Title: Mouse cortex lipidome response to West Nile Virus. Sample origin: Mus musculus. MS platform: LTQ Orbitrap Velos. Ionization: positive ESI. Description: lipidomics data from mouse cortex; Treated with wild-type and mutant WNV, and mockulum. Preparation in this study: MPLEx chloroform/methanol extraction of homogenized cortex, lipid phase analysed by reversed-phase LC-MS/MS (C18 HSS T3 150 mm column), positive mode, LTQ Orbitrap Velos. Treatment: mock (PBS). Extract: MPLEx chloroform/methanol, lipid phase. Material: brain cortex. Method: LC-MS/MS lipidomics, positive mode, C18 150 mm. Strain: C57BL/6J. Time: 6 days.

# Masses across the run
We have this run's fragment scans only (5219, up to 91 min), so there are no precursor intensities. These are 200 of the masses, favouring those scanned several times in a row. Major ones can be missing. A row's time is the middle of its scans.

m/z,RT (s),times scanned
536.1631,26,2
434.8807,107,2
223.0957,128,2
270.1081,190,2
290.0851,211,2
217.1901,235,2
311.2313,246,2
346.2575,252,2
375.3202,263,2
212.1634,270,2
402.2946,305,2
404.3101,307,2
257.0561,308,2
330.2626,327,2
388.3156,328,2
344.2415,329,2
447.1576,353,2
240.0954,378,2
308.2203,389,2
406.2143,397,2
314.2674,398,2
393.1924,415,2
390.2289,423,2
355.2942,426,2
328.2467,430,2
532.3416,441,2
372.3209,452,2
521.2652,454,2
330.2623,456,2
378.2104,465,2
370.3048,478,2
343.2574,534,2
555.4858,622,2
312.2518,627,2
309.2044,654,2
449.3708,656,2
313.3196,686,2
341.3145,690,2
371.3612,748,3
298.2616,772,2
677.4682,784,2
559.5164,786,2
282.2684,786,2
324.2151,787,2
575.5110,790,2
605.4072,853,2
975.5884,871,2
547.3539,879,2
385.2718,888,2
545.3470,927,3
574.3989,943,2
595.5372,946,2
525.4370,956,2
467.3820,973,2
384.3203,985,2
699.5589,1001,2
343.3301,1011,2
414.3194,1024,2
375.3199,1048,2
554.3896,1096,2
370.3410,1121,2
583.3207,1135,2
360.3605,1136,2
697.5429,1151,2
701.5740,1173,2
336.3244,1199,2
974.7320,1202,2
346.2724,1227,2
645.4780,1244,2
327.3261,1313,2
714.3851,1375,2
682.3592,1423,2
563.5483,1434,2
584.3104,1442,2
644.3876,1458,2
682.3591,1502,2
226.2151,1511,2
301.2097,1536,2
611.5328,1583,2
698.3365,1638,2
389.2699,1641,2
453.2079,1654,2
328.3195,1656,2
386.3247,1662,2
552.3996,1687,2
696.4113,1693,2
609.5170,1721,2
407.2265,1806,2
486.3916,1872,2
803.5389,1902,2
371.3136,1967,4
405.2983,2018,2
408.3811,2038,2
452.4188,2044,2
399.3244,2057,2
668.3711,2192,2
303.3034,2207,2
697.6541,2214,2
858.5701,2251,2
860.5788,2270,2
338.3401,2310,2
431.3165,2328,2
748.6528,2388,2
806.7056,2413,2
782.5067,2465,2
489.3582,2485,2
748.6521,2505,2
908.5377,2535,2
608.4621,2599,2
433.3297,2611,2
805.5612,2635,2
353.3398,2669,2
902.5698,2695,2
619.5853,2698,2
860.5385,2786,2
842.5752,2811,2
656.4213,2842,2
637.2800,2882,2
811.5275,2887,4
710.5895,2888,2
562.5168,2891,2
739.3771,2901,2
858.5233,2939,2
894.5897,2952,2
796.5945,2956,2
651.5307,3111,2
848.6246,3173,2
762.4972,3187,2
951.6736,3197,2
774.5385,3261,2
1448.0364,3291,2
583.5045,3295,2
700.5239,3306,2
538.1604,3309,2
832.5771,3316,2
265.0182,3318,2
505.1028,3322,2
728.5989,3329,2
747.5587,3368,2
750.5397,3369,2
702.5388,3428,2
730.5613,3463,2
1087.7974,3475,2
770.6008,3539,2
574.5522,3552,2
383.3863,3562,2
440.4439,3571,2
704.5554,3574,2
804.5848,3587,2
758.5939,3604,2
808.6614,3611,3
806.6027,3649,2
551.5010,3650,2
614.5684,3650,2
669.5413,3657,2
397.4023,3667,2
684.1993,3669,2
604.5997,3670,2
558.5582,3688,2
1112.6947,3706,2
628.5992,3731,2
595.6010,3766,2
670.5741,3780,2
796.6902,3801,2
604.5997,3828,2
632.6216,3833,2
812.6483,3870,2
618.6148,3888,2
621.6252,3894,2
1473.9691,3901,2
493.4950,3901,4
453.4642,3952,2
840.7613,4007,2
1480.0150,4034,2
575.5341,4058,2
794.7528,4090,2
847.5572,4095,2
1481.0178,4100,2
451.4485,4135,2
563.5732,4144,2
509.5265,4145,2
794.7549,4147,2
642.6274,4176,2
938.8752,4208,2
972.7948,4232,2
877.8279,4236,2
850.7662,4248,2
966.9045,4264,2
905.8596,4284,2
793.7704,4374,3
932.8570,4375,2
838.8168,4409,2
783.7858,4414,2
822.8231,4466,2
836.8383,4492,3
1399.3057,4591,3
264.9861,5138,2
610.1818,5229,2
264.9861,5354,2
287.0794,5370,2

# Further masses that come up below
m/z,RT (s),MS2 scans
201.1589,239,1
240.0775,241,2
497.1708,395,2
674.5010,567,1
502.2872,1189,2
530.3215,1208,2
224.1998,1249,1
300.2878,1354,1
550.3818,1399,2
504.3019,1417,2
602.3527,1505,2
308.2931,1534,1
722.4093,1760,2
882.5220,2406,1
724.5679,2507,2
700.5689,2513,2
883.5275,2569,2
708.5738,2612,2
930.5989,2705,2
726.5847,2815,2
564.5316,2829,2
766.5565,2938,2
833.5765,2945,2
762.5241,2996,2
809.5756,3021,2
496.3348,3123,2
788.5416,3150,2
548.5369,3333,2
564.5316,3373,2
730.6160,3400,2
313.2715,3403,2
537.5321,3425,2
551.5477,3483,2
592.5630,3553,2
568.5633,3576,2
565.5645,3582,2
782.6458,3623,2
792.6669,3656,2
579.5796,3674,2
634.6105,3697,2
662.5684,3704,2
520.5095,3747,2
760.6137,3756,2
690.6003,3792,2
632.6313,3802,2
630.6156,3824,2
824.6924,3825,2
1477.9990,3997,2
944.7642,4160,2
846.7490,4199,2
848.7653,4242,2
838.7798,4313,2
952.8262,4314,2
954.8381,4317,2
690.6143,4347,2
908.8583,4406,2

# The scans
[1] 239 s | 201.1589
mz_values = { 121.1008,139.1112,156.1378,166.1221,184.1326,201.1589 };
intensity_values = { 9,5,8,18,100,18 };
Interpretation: Tentatively decanediamide, NC(=O)CCCCCCCCC(N)=O or a related isomer (C10H20N2O2, [M+H]+). Estimated probability 0.50. Likely class: Fatty Acyls.
Chance of each structure for C10H20N2O2 [M+H]+: 0.37 decanediamide, NC(=O)CCCCCCCCC(N)=O; 0.03 2-methylnonanediamide, CC(CCCCCCC(N)=O)C(N)=O; 0.60 something else
Peak assignments: 121.1008: C9H13+; 139.1112: C9H15O+ (loss of CH6N2O); 156.1378: C9H18NO+ (loss of CH3NO); 166.1221: C10H16NO+ (loss of H2O + NH3); 184.1326: C10H18NO2+ (loss of NH3); 201.1589: C10H21N2O2+ (precursor)

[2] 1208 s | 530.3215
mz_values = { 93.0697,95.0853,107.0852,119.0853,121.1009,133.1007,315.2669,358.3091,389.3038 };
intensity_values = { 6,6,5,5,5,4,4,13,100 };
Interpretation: LPE 22:4, C27H48NO7P, [M+H]+; lysophosphatidylethanolamine by its class-specific fragments. The chain is known only by its carbons and double bonds.
Peak assignments: 93.0697: C7H9+; 95.0853: C7H11+; 107.0852: C8H11+; 119.0853: C9H11+; 121.1009: C9H13+; 133.1007: C10H13+; 315.2669: C22H35O+; 358.3091: C24H40NO+ (loss of C3H9O6P); 389.3038: C25H41O3+ (loss of C2H8NO4P)

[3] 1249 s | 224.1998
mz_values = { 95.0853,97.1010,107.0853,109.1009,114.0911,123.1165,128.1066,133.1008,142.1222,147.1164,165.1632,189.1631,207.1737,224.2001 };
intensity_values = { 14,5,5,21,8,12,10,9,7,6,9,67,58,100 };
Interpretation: Tentatively the lipid FA 14:2 amide (C14H25NO, [M+H]+). Estimated probability 0.72.
Peak assignments: 95.0853: C7H11+ (loss of C7H15NO); 97.1010: C7H13+ (loss of C7H13NO); 107.0853: C8H11+ (loss of C6H15NO); 109.1009: C8H13+ (loss of C6H13NO); 114.0911: C6H12NO+ (loss of C8H14); 123.1165: C9H15+ (loss of C5H11NO); 128.1066: C7H14NO+ (loss of C7H12); 142.1222: C8H16NO+ (loss of C6H10); 147.1164: C11H15+; 165.1632: C12H21+ (loss of C2H5NO); 189.1631: C14H21+ (loss of H2O + NH3); 207.1737: C14H23O+ (loss of NH3); 224.2001: C14H26NO+ (precursor)

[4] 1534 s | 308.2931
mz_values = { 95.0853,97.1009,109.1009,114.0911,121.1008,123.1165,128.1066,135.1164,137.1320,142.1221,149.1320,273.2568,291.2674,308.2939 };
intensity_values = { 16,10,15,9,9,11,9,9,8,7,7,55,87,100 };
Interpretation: Likely the lipid FA 20:2 amide (C20H37NO, [M+H]+). Estimated probability 0.88.
Peak assignments: 95.0853: C7H11+; 97.1009: C7H13+; 109.1009: C8H13+ (loss of C12H25NO); 114.0911: C6H12NO+ (loss of C14H26); 121.1008: C9H13+ (loss of C11H25NO); 123.1165: C9H15+ (loss of C11H23NO); 128.1066: C7H14NO+ (loss of C13H24); 135.1164: C10H15+ (loss of C10H23NO); 137.1320: C10H17+ (loss of C10H21NO); 142.1221: C8H16NO+ (loss of C12H22); 149.1320: C11H17+ (loss of C9H21NO); 273.2568: C20H33+ (loss of H2O + NH3); 291.2674: C20H35O+ (loss of NH3); 308.2939: C20H38NO+ (precursor)

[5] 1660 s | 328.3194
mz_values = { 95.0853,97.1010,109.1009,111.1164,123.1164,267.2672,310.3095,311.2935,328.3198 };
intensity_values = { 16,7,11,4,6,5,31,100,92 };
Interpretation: [M+H]+ of C20H41NO2; probably NAE 18:0, CCCCCCCCCCCCCCCCCC(=O)NCCO or a near isomer. Estimated probability 0.70. Likely class: Organonitrogen compounds.
Peak assignments: 95.0853: C7H11+; 97.1010: C7H13+; 109.1009: C8H13+; 111.1164: C8H15+; 123.1164: C9H15+; 267.2672: C18H35O+ (loss of C2H7NO); 310.3095: C20H40NO+ (loss of H2O); 311.2935: C20H39O2+ (loss of NH3); 328.3198: C20H42NO2+ (precursor)

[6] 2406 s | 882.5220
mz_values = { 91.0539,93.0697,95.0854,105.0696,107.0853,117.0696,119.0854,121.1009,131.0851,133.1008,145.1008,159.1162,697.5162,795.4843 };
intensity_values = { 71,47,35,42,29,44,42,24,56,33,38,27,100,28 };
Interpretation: Level 3: PS 44:11 | C50H76NO10P | [M+H]+. Sum composition; the individual chains are not resolved.
Peak assignments: 91.0539: C7H7+; 93.0697: C7H9+; 95.0854: C7H11+; 105.0696: C8H9+; 107.0853: C8H11+; 117.0696: C9H9+; 119.0854: C9H11+; 121.1009: C9H13+; 131.0851: C10H11+; 133.1008: C10H13+; 145.1008: C11H13+; 159.1162: C12H15+

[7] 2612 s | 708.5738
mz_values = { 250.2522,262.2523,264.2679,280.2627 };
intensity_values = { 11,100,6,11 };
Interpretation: Likely the lipid HexCer 36:2;O2 (C42H79NO8, [M+H-H2O]+). Estimated probability 0.76.
Peak assignments: 250.2522: C17H32N+; 262.2523: C18H32N+; 264.2679: C18H34N+; 280.2627: C18H34NO+

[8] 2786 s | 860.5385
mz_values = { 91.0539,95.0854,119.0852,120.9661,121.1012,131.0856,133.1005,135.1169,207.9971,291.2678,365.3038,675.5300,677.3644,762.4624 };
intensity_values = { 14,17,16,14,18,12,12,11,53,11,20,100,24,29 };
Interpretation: phosphatidylserine; PS 42:8; C48H78NO10P; [M+H]+.
Peak assignments: 91.0539: C7H7+; 95.0854: C7H11+; 119.0852: C9H11+; 121.1012: C9H13+; 131.0856: C10H11+; 133.1005: C10H13+; 135.1169: C10H15+; 291.2678: C20H35O+; 365.3038: C23H41O3+; 677.3644: C36H56NO9P+•; 762.4624: C46H67O7P+•

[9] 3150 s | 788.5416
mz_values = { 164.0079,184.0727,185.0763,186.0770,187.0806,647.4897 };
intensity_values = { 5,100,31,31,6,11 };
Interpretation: Likely the lipid PS 36:2 (C42H78NO10P, [M+H]+). Estimated probability 0.90.
Peak assignments: 184.0727: C5H15NO4P+

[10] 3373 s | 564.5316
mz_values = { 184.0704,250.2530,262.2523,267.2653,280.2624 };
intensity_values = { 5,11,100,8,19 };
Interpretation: Tentatively the lipid Cer 36:2;O2 (C36H69NO3, [M+H]+). Estimated probability 0.63.
Peak assignments: 250.2530: C17H32N+; 262.2523: C18H32N+; 280.2624: C18H34NO+

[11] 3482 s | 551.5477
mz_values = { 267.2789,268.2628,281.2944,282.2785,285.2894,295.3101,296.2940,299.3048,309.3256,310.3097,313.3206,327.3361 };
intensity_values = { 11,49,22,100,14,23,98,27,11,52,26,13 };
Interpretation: Tentatively N-[2-(hexadecanoylamino)ethyl]heptadecanamide, CCCCCCCCCCCCCCCCC(=O)NCCNC(=O)CCCCCCCCCCCCCCC or a related isomer (C35H70N2O2, [M+H]+). Estimated probability 0.57. Likely class: Fatty Acyls.
Peak assignments: 267.2789: C17H35N2+; 268.2628: C17H34NO+; 281.2944: C18H37N2+; 282.2785: C18H36NO+; 285.2894: C17H37N2O+; 295.3101: C19H39N2+; 296.2940: C19H38NO+; 299.3048: C18H39N2O+; 309.3256: C20H41N2+; 310.3097: C20H40NO+; 313.3206: C19H41N2O+; 327.3361: C20H43N2O+

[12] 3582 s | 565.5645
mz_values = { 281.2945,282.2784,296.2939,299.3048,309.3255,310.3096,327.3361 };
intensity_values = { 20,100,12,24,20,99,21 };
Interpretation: [M+H]+ of C36H72N2O2; probably N-[2-(hexadecanoylamino)ethyl]octadecanamide, CCCCCCCCCCCCCCCCCC(=O)NCCNC(=O)CCCCCCCCCCCCCCC or a near isomer. Estimated probability 0.73. Likely class: Fatty Acyls.
Peak assignments: 281.2945: C18H37N2+; 282.2784: C18H36NO+; 296.2939: C19H38NO+; 299.3048: C18H39N2O+; 309.3255: C20H41N2+; 310.3096: C20H40NO+; 327.3361: C20H43N2O+

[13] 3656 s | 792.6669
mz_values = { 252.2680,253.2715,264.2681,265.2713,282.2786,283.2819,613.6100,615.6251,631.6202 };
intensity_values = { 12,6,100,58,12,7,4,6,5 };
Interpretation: Tentatively the lipid HexCer 42:2;O2 (C48H91NO8, [M+H-H2O]+). Estimated probability 0.70.
Peak assignments: 252.2680: C17H34N+; 264.2681: C18H34N+; 282.2786: C18H36NO+; 613.6100: C39H81O4+ (loss of C9H9NO3)

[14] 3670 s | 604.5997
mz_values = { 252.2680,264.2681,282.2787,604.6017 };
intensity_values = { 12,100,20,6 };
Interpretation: ceramide; Cer 18:1;O2/22:0; C40H79NO3; [M+H-H2O]+. Double-bond positions are not determined.
Peak assignments: 252.2680: C17H34N+; 264.2681: C18H34N+; 282.2787: C18H36NO+; 604.6017: C40H78NO2+ (precursor)

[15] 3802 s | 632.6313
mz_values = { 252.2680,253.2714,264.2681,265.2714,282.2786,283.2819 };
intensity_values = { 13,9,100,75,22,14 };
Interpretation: Level 3: Cer 18:1;O2/24:0 | C42H83NO3 | [M+H-H2O]+.
Peak assignments: 252.2680: C17H34N+; 264.2681: C18H34N+; 282.2786: C18H36NO+

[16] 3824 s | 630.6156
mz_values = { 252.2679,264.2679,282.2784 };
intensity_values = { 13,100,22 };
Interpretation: Fragments are those of a ceramide. Mass fits Cer 18:1;O2/24:1, C42H81NO3, as [M+H-H2O]+. Double-bond positions are not determined.
Peak assignments: 252.2679: C17H34N+; 264.2679: C18H34N+; 282.2784: C18H36NO+

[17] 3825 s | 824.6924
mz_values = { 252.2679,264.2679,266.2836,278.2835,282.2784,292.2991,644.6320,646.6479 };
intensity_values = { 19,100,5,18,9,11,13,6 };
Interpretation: [M+H]+ of HexCer 18:1;O2/25:1, C49H93NO8 (rule-based lipid annotation). Double-bond positions are not determined.
Peak assignments: 252.2679: C17H34N+; 264.2679: C18H34N+; 266.2836: C18H36N+; 278.2835: C19H36N+; 282.2784: C18H36NO+; 292.2991: C20H38N+; 644.6320: C43H82NO2+ (loss of C6H12O6); 646.6479: C43H84NO2+ (loss of C6H10O6)

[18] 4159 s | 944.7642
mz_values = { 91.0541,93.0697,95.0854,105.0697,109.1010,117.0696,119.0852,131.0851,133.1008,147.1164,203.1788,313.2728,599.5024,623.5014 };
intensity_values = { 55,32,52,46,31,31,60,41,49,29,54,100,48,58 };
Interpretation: Lipid: TG 58:10 (C61H98O6, [M+NH4]+). Sum composition; the individual chains are not resolved.
Peak assignments: 91.0541: C7H7+; 93.0697: C7H9+; 95.0854: C7H11+; 105.0697: C8H9+; 109.1010: C8H13+; 117.0696: C9H9+; 119.0852: C9H11+; 131.0851: C10H11+; 133.1008: C10H13+; 147.1164: C11H15+; 203.1788: C15H23+; 313.2728: C19H37O3+; 599.5024: C39H67O4+; 623.5014: C41H67O4+

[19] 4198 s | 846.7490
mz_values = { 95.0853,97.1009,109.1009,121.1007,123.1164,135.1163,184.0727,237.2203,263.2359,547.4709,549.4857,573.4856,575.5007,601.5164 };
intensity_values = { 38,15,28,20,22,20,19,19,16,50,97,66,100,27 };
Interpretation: triacylglycerol; TG 50:3; C53H96O6; [M+NH4]+. Only the total of carbons and double bonds is known.
Peak assignments: 95.0853: C7H11+; 97.1009: C7H13+; 109.1009: C8H13+; 121.1007: C9H13+; 123.1164: C9H15+; 135.1163: C10H15+; 237.2203: C16H29O+; 263.2359: C18H31O+; 547.4709: C35H63O4+; 549.4857: C35H65O4+; 573.4856: C37H65O4+; 575.5007: C37H67O4+; 601.5164: C39H69O4+

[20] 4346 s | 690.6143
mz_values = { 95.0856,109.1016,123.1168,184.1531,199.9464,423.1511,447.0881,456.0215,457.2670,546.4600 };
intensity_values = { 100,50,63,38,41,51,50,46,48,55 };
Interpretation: Likely the lipid CE 20:4 (C47H76O2, [M+NH4]+).

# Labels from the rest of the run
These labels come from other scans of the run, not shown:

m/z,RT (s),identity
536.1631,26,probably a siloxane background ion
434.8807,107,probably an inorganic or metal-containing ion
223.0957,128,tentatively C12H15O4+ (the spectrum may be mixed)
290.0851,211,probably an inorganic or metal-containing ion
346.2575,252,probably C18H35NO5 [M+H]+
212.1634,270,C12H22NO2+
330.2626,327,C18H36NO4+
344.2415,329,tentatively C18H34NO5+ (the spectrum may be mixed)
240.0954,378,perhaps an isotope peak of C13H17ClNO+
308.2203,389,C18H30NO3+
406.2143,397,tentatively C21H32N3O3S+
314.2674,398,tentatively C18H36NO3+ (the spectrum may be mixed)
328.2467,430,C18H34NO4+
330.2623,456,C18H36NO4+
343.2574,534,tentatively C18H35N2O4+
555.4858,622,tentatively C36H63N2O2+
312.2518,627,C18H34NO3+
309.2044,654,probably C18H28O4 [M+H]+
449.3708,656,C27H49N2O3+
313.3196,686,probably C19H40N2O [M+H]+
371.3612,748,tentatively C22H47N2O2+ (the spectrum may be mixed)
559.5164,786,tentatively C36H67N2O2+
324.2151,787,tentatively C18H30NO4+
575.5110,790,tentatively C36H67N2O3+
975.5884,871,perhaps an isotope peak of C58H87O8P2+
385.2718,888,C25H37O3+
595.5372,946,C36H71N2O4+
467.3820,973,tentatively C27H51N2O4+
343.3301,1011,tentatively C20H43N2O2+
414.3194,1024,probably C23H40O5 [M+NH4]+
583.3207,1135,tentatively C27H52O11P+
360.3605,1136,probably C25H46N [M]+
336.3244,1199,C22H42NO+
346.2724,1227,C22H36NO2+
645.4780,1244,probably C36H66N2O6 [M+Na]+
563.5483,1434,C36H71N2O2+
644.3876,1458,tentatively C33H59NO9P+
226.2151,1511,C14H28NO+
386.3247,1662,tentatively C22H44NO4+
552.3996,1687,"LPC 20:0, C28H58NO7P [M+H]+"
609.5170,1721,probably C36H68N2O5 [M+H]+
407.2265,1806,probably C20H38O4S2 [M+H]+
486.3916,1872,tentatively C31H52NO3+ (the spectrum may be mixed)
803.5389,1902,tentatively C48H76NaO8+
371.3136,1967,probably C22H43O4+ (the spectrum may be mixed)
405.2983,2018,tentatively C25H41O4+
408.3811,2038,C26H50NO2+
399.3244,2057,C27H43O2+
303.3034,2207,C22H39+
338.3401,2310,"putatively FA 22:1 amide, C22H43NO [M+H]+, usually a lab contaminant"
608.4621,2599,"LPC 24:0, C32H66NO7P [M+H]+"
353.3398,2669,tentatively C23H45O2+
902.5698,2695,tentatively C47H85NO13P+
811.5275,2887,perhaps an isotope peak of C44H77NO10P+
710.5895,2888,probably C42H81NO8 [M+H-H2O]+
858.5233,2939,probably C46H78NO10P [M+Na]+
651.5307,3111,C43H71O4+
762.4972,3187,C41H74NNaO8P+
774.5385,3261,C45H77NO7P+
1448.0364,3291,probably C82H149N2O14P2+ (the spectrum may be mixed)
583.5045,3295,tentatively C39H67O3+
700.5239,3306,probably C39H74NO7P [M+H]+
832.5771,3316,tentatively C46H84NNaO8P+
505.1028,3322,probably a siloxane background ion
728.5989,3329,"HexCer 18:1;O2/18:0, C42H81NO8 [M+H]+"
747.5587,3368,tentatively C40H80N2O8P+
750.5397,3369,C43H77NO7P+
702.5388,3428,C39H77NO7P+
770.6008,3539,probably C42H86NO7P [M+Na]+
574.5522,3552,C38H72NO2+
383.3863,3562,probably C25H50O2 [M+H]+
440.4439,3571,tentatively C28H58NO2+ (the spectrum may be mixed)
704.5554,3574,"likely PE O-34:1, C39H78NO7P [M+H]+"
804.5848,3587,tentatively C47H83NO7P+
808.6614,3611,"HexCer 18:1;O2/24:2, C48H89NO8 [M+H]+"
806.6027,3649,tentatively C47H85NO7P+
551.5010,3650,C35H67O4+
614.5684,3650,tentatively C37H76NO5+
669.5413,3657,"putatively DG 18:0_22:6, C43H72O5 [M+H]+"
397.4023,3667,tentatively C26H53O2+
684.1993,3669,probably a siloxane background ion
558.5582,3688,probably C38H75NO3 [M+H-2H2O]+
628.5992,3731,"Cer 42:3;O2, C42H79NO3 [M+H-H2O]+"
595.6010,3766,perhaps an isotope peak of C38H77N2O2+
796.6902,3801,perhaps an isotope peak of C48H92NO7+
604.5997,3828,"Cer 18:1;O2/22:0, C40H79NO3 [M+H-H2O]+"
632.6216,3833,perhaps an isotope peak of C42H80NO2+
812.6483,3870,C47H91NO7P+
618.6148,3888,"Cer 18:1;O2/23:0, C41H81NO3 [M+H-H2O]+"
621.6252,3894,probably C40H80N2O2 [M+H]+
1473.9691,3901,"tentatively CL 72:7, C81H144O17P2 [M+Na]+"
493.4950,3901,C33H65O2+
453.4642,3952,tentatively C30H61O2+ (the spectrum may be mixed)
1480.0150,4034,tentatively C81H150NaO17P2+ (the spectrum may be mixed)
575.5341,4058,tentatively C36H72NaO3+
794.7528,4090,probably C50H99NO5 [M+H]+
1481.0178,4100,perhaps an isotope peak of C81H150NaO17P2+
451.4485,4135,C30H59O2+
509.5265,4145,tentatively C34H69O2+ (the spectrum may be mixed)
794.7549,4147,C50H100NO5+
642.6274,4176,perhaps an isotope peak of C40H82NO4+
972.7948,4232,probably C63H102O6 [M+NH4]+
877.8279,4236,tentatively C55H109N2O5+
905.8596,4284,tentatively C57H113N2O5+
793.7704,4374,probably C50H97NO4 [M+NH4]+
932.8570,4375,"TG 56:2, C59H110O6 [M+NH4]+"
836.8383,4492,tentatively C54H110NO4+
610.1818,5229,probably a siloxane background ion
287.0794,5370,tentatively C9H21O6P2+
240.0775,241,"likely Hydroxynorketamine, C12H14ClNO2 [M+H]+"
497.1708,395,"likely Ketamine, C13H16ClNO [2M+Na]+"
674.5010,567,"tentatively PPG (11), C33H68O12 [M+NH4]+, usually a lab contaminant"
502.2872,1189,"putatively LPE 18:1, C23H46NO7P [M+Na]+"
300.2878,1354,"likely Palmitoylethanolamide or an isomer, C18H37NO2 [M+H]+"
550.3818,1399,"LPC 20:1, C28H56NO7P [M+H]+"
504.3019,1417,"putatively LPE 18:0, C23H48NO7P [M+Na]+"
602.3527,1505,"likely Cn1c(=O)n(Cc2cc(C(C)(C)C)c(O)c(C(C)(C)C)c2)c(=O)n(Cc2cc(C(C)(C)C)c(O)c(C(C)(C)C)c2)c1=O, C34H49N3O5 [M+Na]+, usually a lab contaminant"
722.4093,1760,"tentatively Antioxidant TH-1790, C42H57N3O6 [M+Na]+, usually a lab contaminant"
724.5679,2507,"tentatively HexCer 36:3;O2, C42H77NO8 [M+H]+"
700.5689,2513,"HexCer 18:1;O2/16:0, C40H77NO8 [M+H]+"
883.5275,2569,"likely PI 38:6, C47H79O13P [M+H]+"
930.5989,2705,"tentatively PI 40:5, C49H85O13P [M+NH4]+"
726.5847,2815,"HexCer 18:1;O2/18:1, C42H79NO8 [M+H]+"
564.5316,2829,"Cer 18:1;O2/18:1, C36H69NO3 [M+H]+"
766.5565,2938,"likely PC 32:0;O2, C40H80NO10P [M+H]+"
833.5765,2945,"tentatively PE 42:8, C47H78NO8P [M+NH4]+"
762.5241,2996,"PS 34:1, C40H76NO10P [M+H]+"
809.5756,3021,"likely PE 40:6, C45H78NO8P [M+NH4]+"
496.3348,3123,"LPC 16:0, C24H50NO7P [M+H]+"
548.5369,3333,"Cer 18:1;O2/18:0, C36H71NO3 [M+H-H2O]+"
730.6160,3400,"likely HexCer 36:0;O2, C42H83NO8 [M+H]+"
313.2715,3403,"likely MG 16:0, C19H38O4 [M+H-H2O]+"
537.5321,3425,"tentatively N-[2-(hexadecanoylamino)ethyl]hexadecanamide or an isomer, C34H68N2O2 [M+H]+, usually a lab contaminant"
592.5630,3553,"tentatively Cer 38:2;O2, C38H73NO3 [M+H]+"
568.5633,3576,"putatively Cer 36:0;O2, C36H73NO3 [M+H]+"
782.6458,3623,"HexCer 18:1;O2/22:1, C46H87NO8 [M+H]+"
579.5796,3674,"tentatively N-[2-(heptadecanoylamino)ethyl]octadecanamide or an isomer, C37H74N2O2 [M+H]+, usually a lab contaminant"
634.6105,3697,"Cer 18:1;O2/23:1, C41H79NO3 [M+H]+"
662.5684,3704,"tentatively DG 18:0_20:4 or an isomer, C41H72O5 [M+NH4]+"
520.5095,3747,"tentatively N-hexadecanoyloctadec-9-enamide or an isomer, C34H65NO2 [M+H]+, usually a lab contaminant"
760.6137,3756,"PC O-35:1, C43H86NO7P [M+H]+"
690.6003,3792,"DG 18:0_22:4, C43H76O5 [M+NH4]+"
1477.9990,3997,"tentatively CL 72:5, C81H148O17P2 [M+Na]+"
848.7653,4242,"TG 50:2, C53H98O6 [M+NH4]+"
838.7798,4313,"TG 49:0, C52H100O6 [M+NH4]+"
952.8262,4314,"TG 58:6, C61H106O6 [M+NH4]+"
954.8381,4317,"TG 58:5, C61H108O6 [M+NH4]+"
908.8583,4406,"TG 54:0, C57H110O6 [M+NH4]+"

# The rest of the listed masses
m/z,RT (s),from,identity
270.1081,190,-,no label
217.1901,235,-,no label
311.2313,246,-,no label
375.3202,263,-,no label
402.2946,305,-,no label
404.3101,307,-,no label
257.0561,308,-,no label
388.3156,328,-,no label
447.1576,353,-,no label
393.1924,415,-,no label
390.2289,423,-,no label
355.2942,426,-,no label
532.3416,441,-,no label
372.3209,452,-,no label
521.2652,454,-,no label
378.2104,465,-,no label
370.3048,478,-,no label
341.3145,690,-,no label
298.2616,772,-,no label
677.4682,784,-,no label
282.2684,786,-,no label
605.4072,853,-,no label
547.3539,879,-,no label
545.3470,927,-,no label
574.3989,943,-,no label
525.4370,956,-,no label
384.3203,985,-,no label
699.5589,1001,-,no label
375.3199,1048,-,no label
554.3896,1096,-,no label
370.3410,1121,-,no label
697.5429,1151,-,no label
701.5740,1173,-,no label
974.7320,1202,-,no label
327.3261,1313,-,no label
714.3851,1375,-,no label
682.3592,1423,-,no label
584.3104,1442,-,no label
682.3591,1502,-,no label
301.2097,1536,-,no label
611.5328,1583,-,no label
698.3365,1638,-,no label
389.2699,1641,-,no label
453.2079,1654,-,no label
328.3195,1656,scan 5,"likely NAE 18:0 or an isomer, C20H41NO2 [M+H]+"
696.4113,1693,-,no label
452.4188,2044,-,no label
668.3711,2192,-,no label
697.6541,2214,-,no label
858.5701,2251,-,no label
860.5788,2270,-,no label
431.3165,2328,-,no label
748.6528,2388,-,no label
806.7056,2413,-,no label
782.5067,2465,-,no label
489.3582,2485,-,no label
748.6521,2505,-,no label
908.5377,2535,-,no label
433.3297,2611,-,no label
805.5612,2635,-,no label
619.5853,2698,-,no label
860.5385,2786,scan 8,"PS 42:8, C48H78NO10P [M+H]+"
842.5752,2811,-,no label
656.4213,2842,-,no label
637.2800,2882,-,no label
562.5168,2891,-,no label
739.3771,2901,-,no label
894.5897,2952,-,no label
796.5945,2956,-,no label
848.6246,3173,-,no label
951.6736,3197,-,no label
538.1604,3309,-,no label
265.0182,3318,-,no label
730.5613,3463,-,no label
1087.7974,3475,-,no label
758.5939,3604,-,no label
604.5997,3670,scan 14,"Cer 18:1;O2/22:0, C40H79NO3 [M+H-H2O]+"
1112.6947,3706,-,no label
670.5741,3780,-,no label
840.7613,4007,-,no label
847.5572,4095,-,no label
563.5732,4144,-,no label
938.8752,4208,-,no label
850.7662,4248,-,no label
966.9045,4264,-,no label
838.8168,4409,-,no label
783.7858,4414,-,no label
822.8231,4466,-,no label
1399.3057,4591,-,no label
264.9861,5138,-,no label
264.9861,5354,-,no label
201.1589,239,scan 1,"tentatively decanediamide or an isomer, C10H20N2O2 [M+H]+"
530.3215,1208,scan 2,"LPE 22:4, C27H48NO7P [M+H]+"
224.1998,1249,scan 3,"tentatively FA 14:2 amide, C14H25NO [M+H]+"
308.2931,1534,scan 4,"likely FA 20:2 amide, C20H37NO [M+H]+"
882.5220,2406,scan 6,"PS 44:11, C50H76NO10P [M+H]+"
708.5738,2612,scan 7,"likely HexCer 36:2;O2, C42H79NO8 [M+H-H2O]+"
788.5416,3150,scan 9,"likely PS 36:2, C42H78NO10P [M+H]+"
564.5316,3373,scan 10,"tentatively Cer 36:2;O2, C36H69NO3 [M+H]+"
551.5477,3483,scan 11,"tentatively N-[2-(hexadecanoylamino)ethyl]heptadecanamide or an isomer, C35H70N2O2 [M+H]+, usually a lab contaminant"
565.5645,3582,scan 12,"likely N-[2-(hexadecanoylamino)ethyl]octadecanamide or an isomer, C36H72N2O2 [M+H]+, usually a lab contaminant"
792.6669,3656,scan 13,"tentatively HexCer 42:2;O2, C48H91NO8 [M+H-H2O]+"
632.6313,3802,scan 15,"Cer 18:1;O2/24:0, C42H83NO3 [M+H-H2O]+"
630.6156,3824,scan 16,"Cer 18:1;O2/24:1, C42H81NO3 [M+H-H2O]+"
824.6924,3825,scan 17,"HexCer 18:1;O2/25:1, C49H93NO8 [M+H]+"
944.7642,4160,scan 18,"TG 58:10, C61H98O6 [M+NH4]+"
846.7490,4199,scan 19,"TG 50:3, C53H96O6 [M+NH4]+"
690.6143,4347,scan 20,"likely CE 20:4, C47H76O2 [M+NH4]+"

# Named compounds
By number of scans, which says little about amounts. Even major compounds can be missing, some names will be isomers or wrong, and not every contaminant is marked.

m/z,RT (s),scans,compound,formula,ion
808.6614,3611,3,HexCer 18:1;O2/24:2,C48H89NO8,[M+H]+
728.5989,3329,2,HexCer 18:1;O2/18:0,C42H81NO8,[M+H]+
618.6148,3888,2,Cer 18:1;O2/23:0,C41H81NO3,[M+H-H2O]+
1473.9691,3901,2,tentatively CL 72:7,C81H144O17P2,[M+Na]+
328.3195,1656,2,likely NAE 18:0 or an isomer,C20H41NO2,[M+H]+
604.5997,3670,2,Cer 18:1;O2/22:0,C40H79NO3,[M+H-H2O]+
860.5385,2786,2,PS 42:8,C48H78NO10P,[M+H]+
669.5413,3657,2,putatively DG 18:0_22:6,C43H72O5,[M+H]+
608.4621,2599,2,LPC 24:0,C32H66NO7P,[M+H]+
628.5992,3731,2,Cer 42:3;O2,C42H79NO3,[M+H-H2O]+
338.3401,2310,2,"putatively FA 22:1 amide, usually a lab contaminant",C22H43NO,[M+H]+
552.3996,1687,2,LPC 20:0,C28H58NO7P,[M+H]+
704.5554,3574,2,likely PE O-34:1,C39H78NO7P,[M+H]+
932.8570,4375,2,TG 56:2,C59H110O6,[M+NH4]+
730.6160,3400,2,likely HexCer 36:0;O2,C42H83NO8,[M+H]+
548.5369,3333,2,Cer 18:1;O2/18:0,C36H71NO3,[M+H-H2O]+
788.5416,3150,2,likely PS 36:2,C42H78NO10P,[M+H]+
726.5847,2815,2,HexCer 18:1;O2/18:1,C42H79NO8,[M+H]+
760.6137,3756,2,PC O-35:1,C43H86NO7P,[M+H]+
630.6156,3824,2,Cer 18:1;O2/24:1,C42H81NO3,[M+H-H2O]+
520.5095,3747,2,"tentatively N-hexadecanoyloctadec-9-enamide or an isomer, usually a lab contaminant",C34H65NO2,[M+H]+
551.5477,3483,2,"tentatively N-[2-(hexadecanoylamino)ethyl]heptadecanamide or an isomer, usually a lab contaminant",C35H70N2O2,[M+H]+
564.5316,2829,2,Cer 18:1;O2/18:1,C36H69NO3,[M+H]+
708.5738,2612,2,likely HexCer 36:2;O2,C42H79NO8,[M+H-H2O]+
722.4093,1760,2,"tentatively Antioxidant TH-1790, usually a lab contaminant",C42H57N3O6,[M+Na]+
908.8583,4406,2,TG 54:0,C57H110O6,[M+NH4]+
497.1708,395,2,likely Ketamine,C13H16ClNO,[2M+Na]+
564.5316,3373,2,tentatively Cer 36:2;O2,C36H69NO3,[M+H]+
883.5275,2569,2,likely PI 38:6,C47H79O13P,[M+H]+
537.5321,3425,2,"tentatively N-[2-(hexadecanoylamino)ethyl]hexadecanamide or an isomer, usually a lab contaminant",C34H68N2O2,[M+H]+
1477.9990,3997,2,tentatively CL 72:5,C81H148O17P2,[M+Na]+
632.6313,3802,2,Cer 18:1;O2/24:0,C42H83NO3,[M+H-H2O]+
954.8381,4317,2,TG 58:5,C61H108O6,[M+NH4]+
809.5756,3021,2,likely PE 40:6,C45H78NO8P,[M+NH4]+
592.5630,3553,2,tentatively Cer 38:2;O2,C38H73NO3,[M+H]+
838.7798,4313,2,TG 49:0,C52H100O6,[M+NH4]+
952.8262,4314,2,TG 58:6,C61H106O6,[M+NH4]+
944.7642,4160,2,TG 58:10,C61H98O6,[M+NH4]+
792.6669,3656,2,tentatively HexCer 42:2;O2,C48H91NO8,[M+H-H2O]+
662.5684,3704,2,tentatively DG 18:0_20:4 or an isomer,C41H72O5,[M+NH4]+
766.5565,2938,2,likely PC 32:0;O2,C40H80NO10P,[M+H]+
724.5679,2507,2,tentatively HexCer 36:3;O2,C42H77NO8,[M+H]+
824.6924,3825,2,HexCer 18:1;O2/25:1,C49H93NO8,[M+H]+
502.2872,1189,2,putatively LPE 18:1,C23H46NO7P,[M+Na]+
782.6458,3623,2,HexCer 18:1;O2/22:1,C46H87NO8,[M+H]+
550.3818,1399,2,LPC 20:1,C28H56NO7P,[M+H]+
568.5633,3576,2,putatively Cer 36:0;O2,C36H73NO3,[M+H]+
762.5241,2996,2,PS 34:1,C40H76NO10P,[M+H]+
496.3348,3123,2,LPC 16:0,C24H50NO7P,[M+H]+
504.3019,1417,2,putatively LPE 18:0,C23H48NO7P,[M+Na]+
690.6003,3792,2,DG 18:0_22:4,C43H76O5,[M+NH4]+
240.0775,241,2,likely Hydroxynorketamine,C12H14ClNO2,[M+H]+
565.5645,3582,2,"likely N-[2-(hexadecanoylamino)ethyl]octadecanamide or an isomer, usually a lab contaminant",C36H72N2O2,[M+H]+
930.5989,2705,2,tentatively PI 40:5,C49H85O13P,[M+NH4]+
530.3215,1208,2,LPE 22:4,C27H48NO7P,[M+H]+
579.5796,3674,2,"tentatively N-[2-(heptadecanoylamino)ethyl]octadecanamide or an isomer, usually a lab contaminant",C37H74N2O2,[M+H]+
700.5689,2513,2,HexCer 18:1;O2/16:0,C40H77NO8,[M+H]+
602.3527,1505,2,"likely Cn1c(=O)n(Cc2cc(C(C)(C)C)c(O)c(C(C)(C)C)c2)c(=O)n(Cc2cc(C(C)(C)C)c(O)c(C(C)(C)C)c2)c1=O, usually a lab contaminant",C34H49N3O5,[M+Na]+
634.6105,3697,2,Cer 18:1;O2/23:1,C41H79NO3,[M+H]+
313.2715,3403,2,likely MG 16:0,C19H38O4,[M+H-H2O]+
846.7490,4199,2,TG 50:3,C53H96O6,[M+NH4]+
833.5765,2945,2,tentatively PE 42:8,C47H78NO8P,[M+NH4]+
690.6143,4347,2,likely CE 20:4,C47H76O2,[M+NH4]+
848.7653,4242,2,TG 50:2,C53H98O6,[M+NH4]+
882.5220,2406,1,PS 44:11,C50H76NO10P,[M+H]+
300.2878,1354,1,likely Palmitoylethanolamide or an isomer,C18H37NO2,[M+H]+
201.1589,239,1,tentatively decanediamide or an isomer,C10H20N2O2,[M+H]+
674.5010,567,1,"tentatively PPG (11), usually a lab contaminant",C33H68O12,[M+NH4]+
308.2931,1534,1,likely FA 20:2 amide,C20H37NO,[M+H]+
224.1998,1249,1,tentatively FA 14:2 amide,C14H25NO,[M+H]+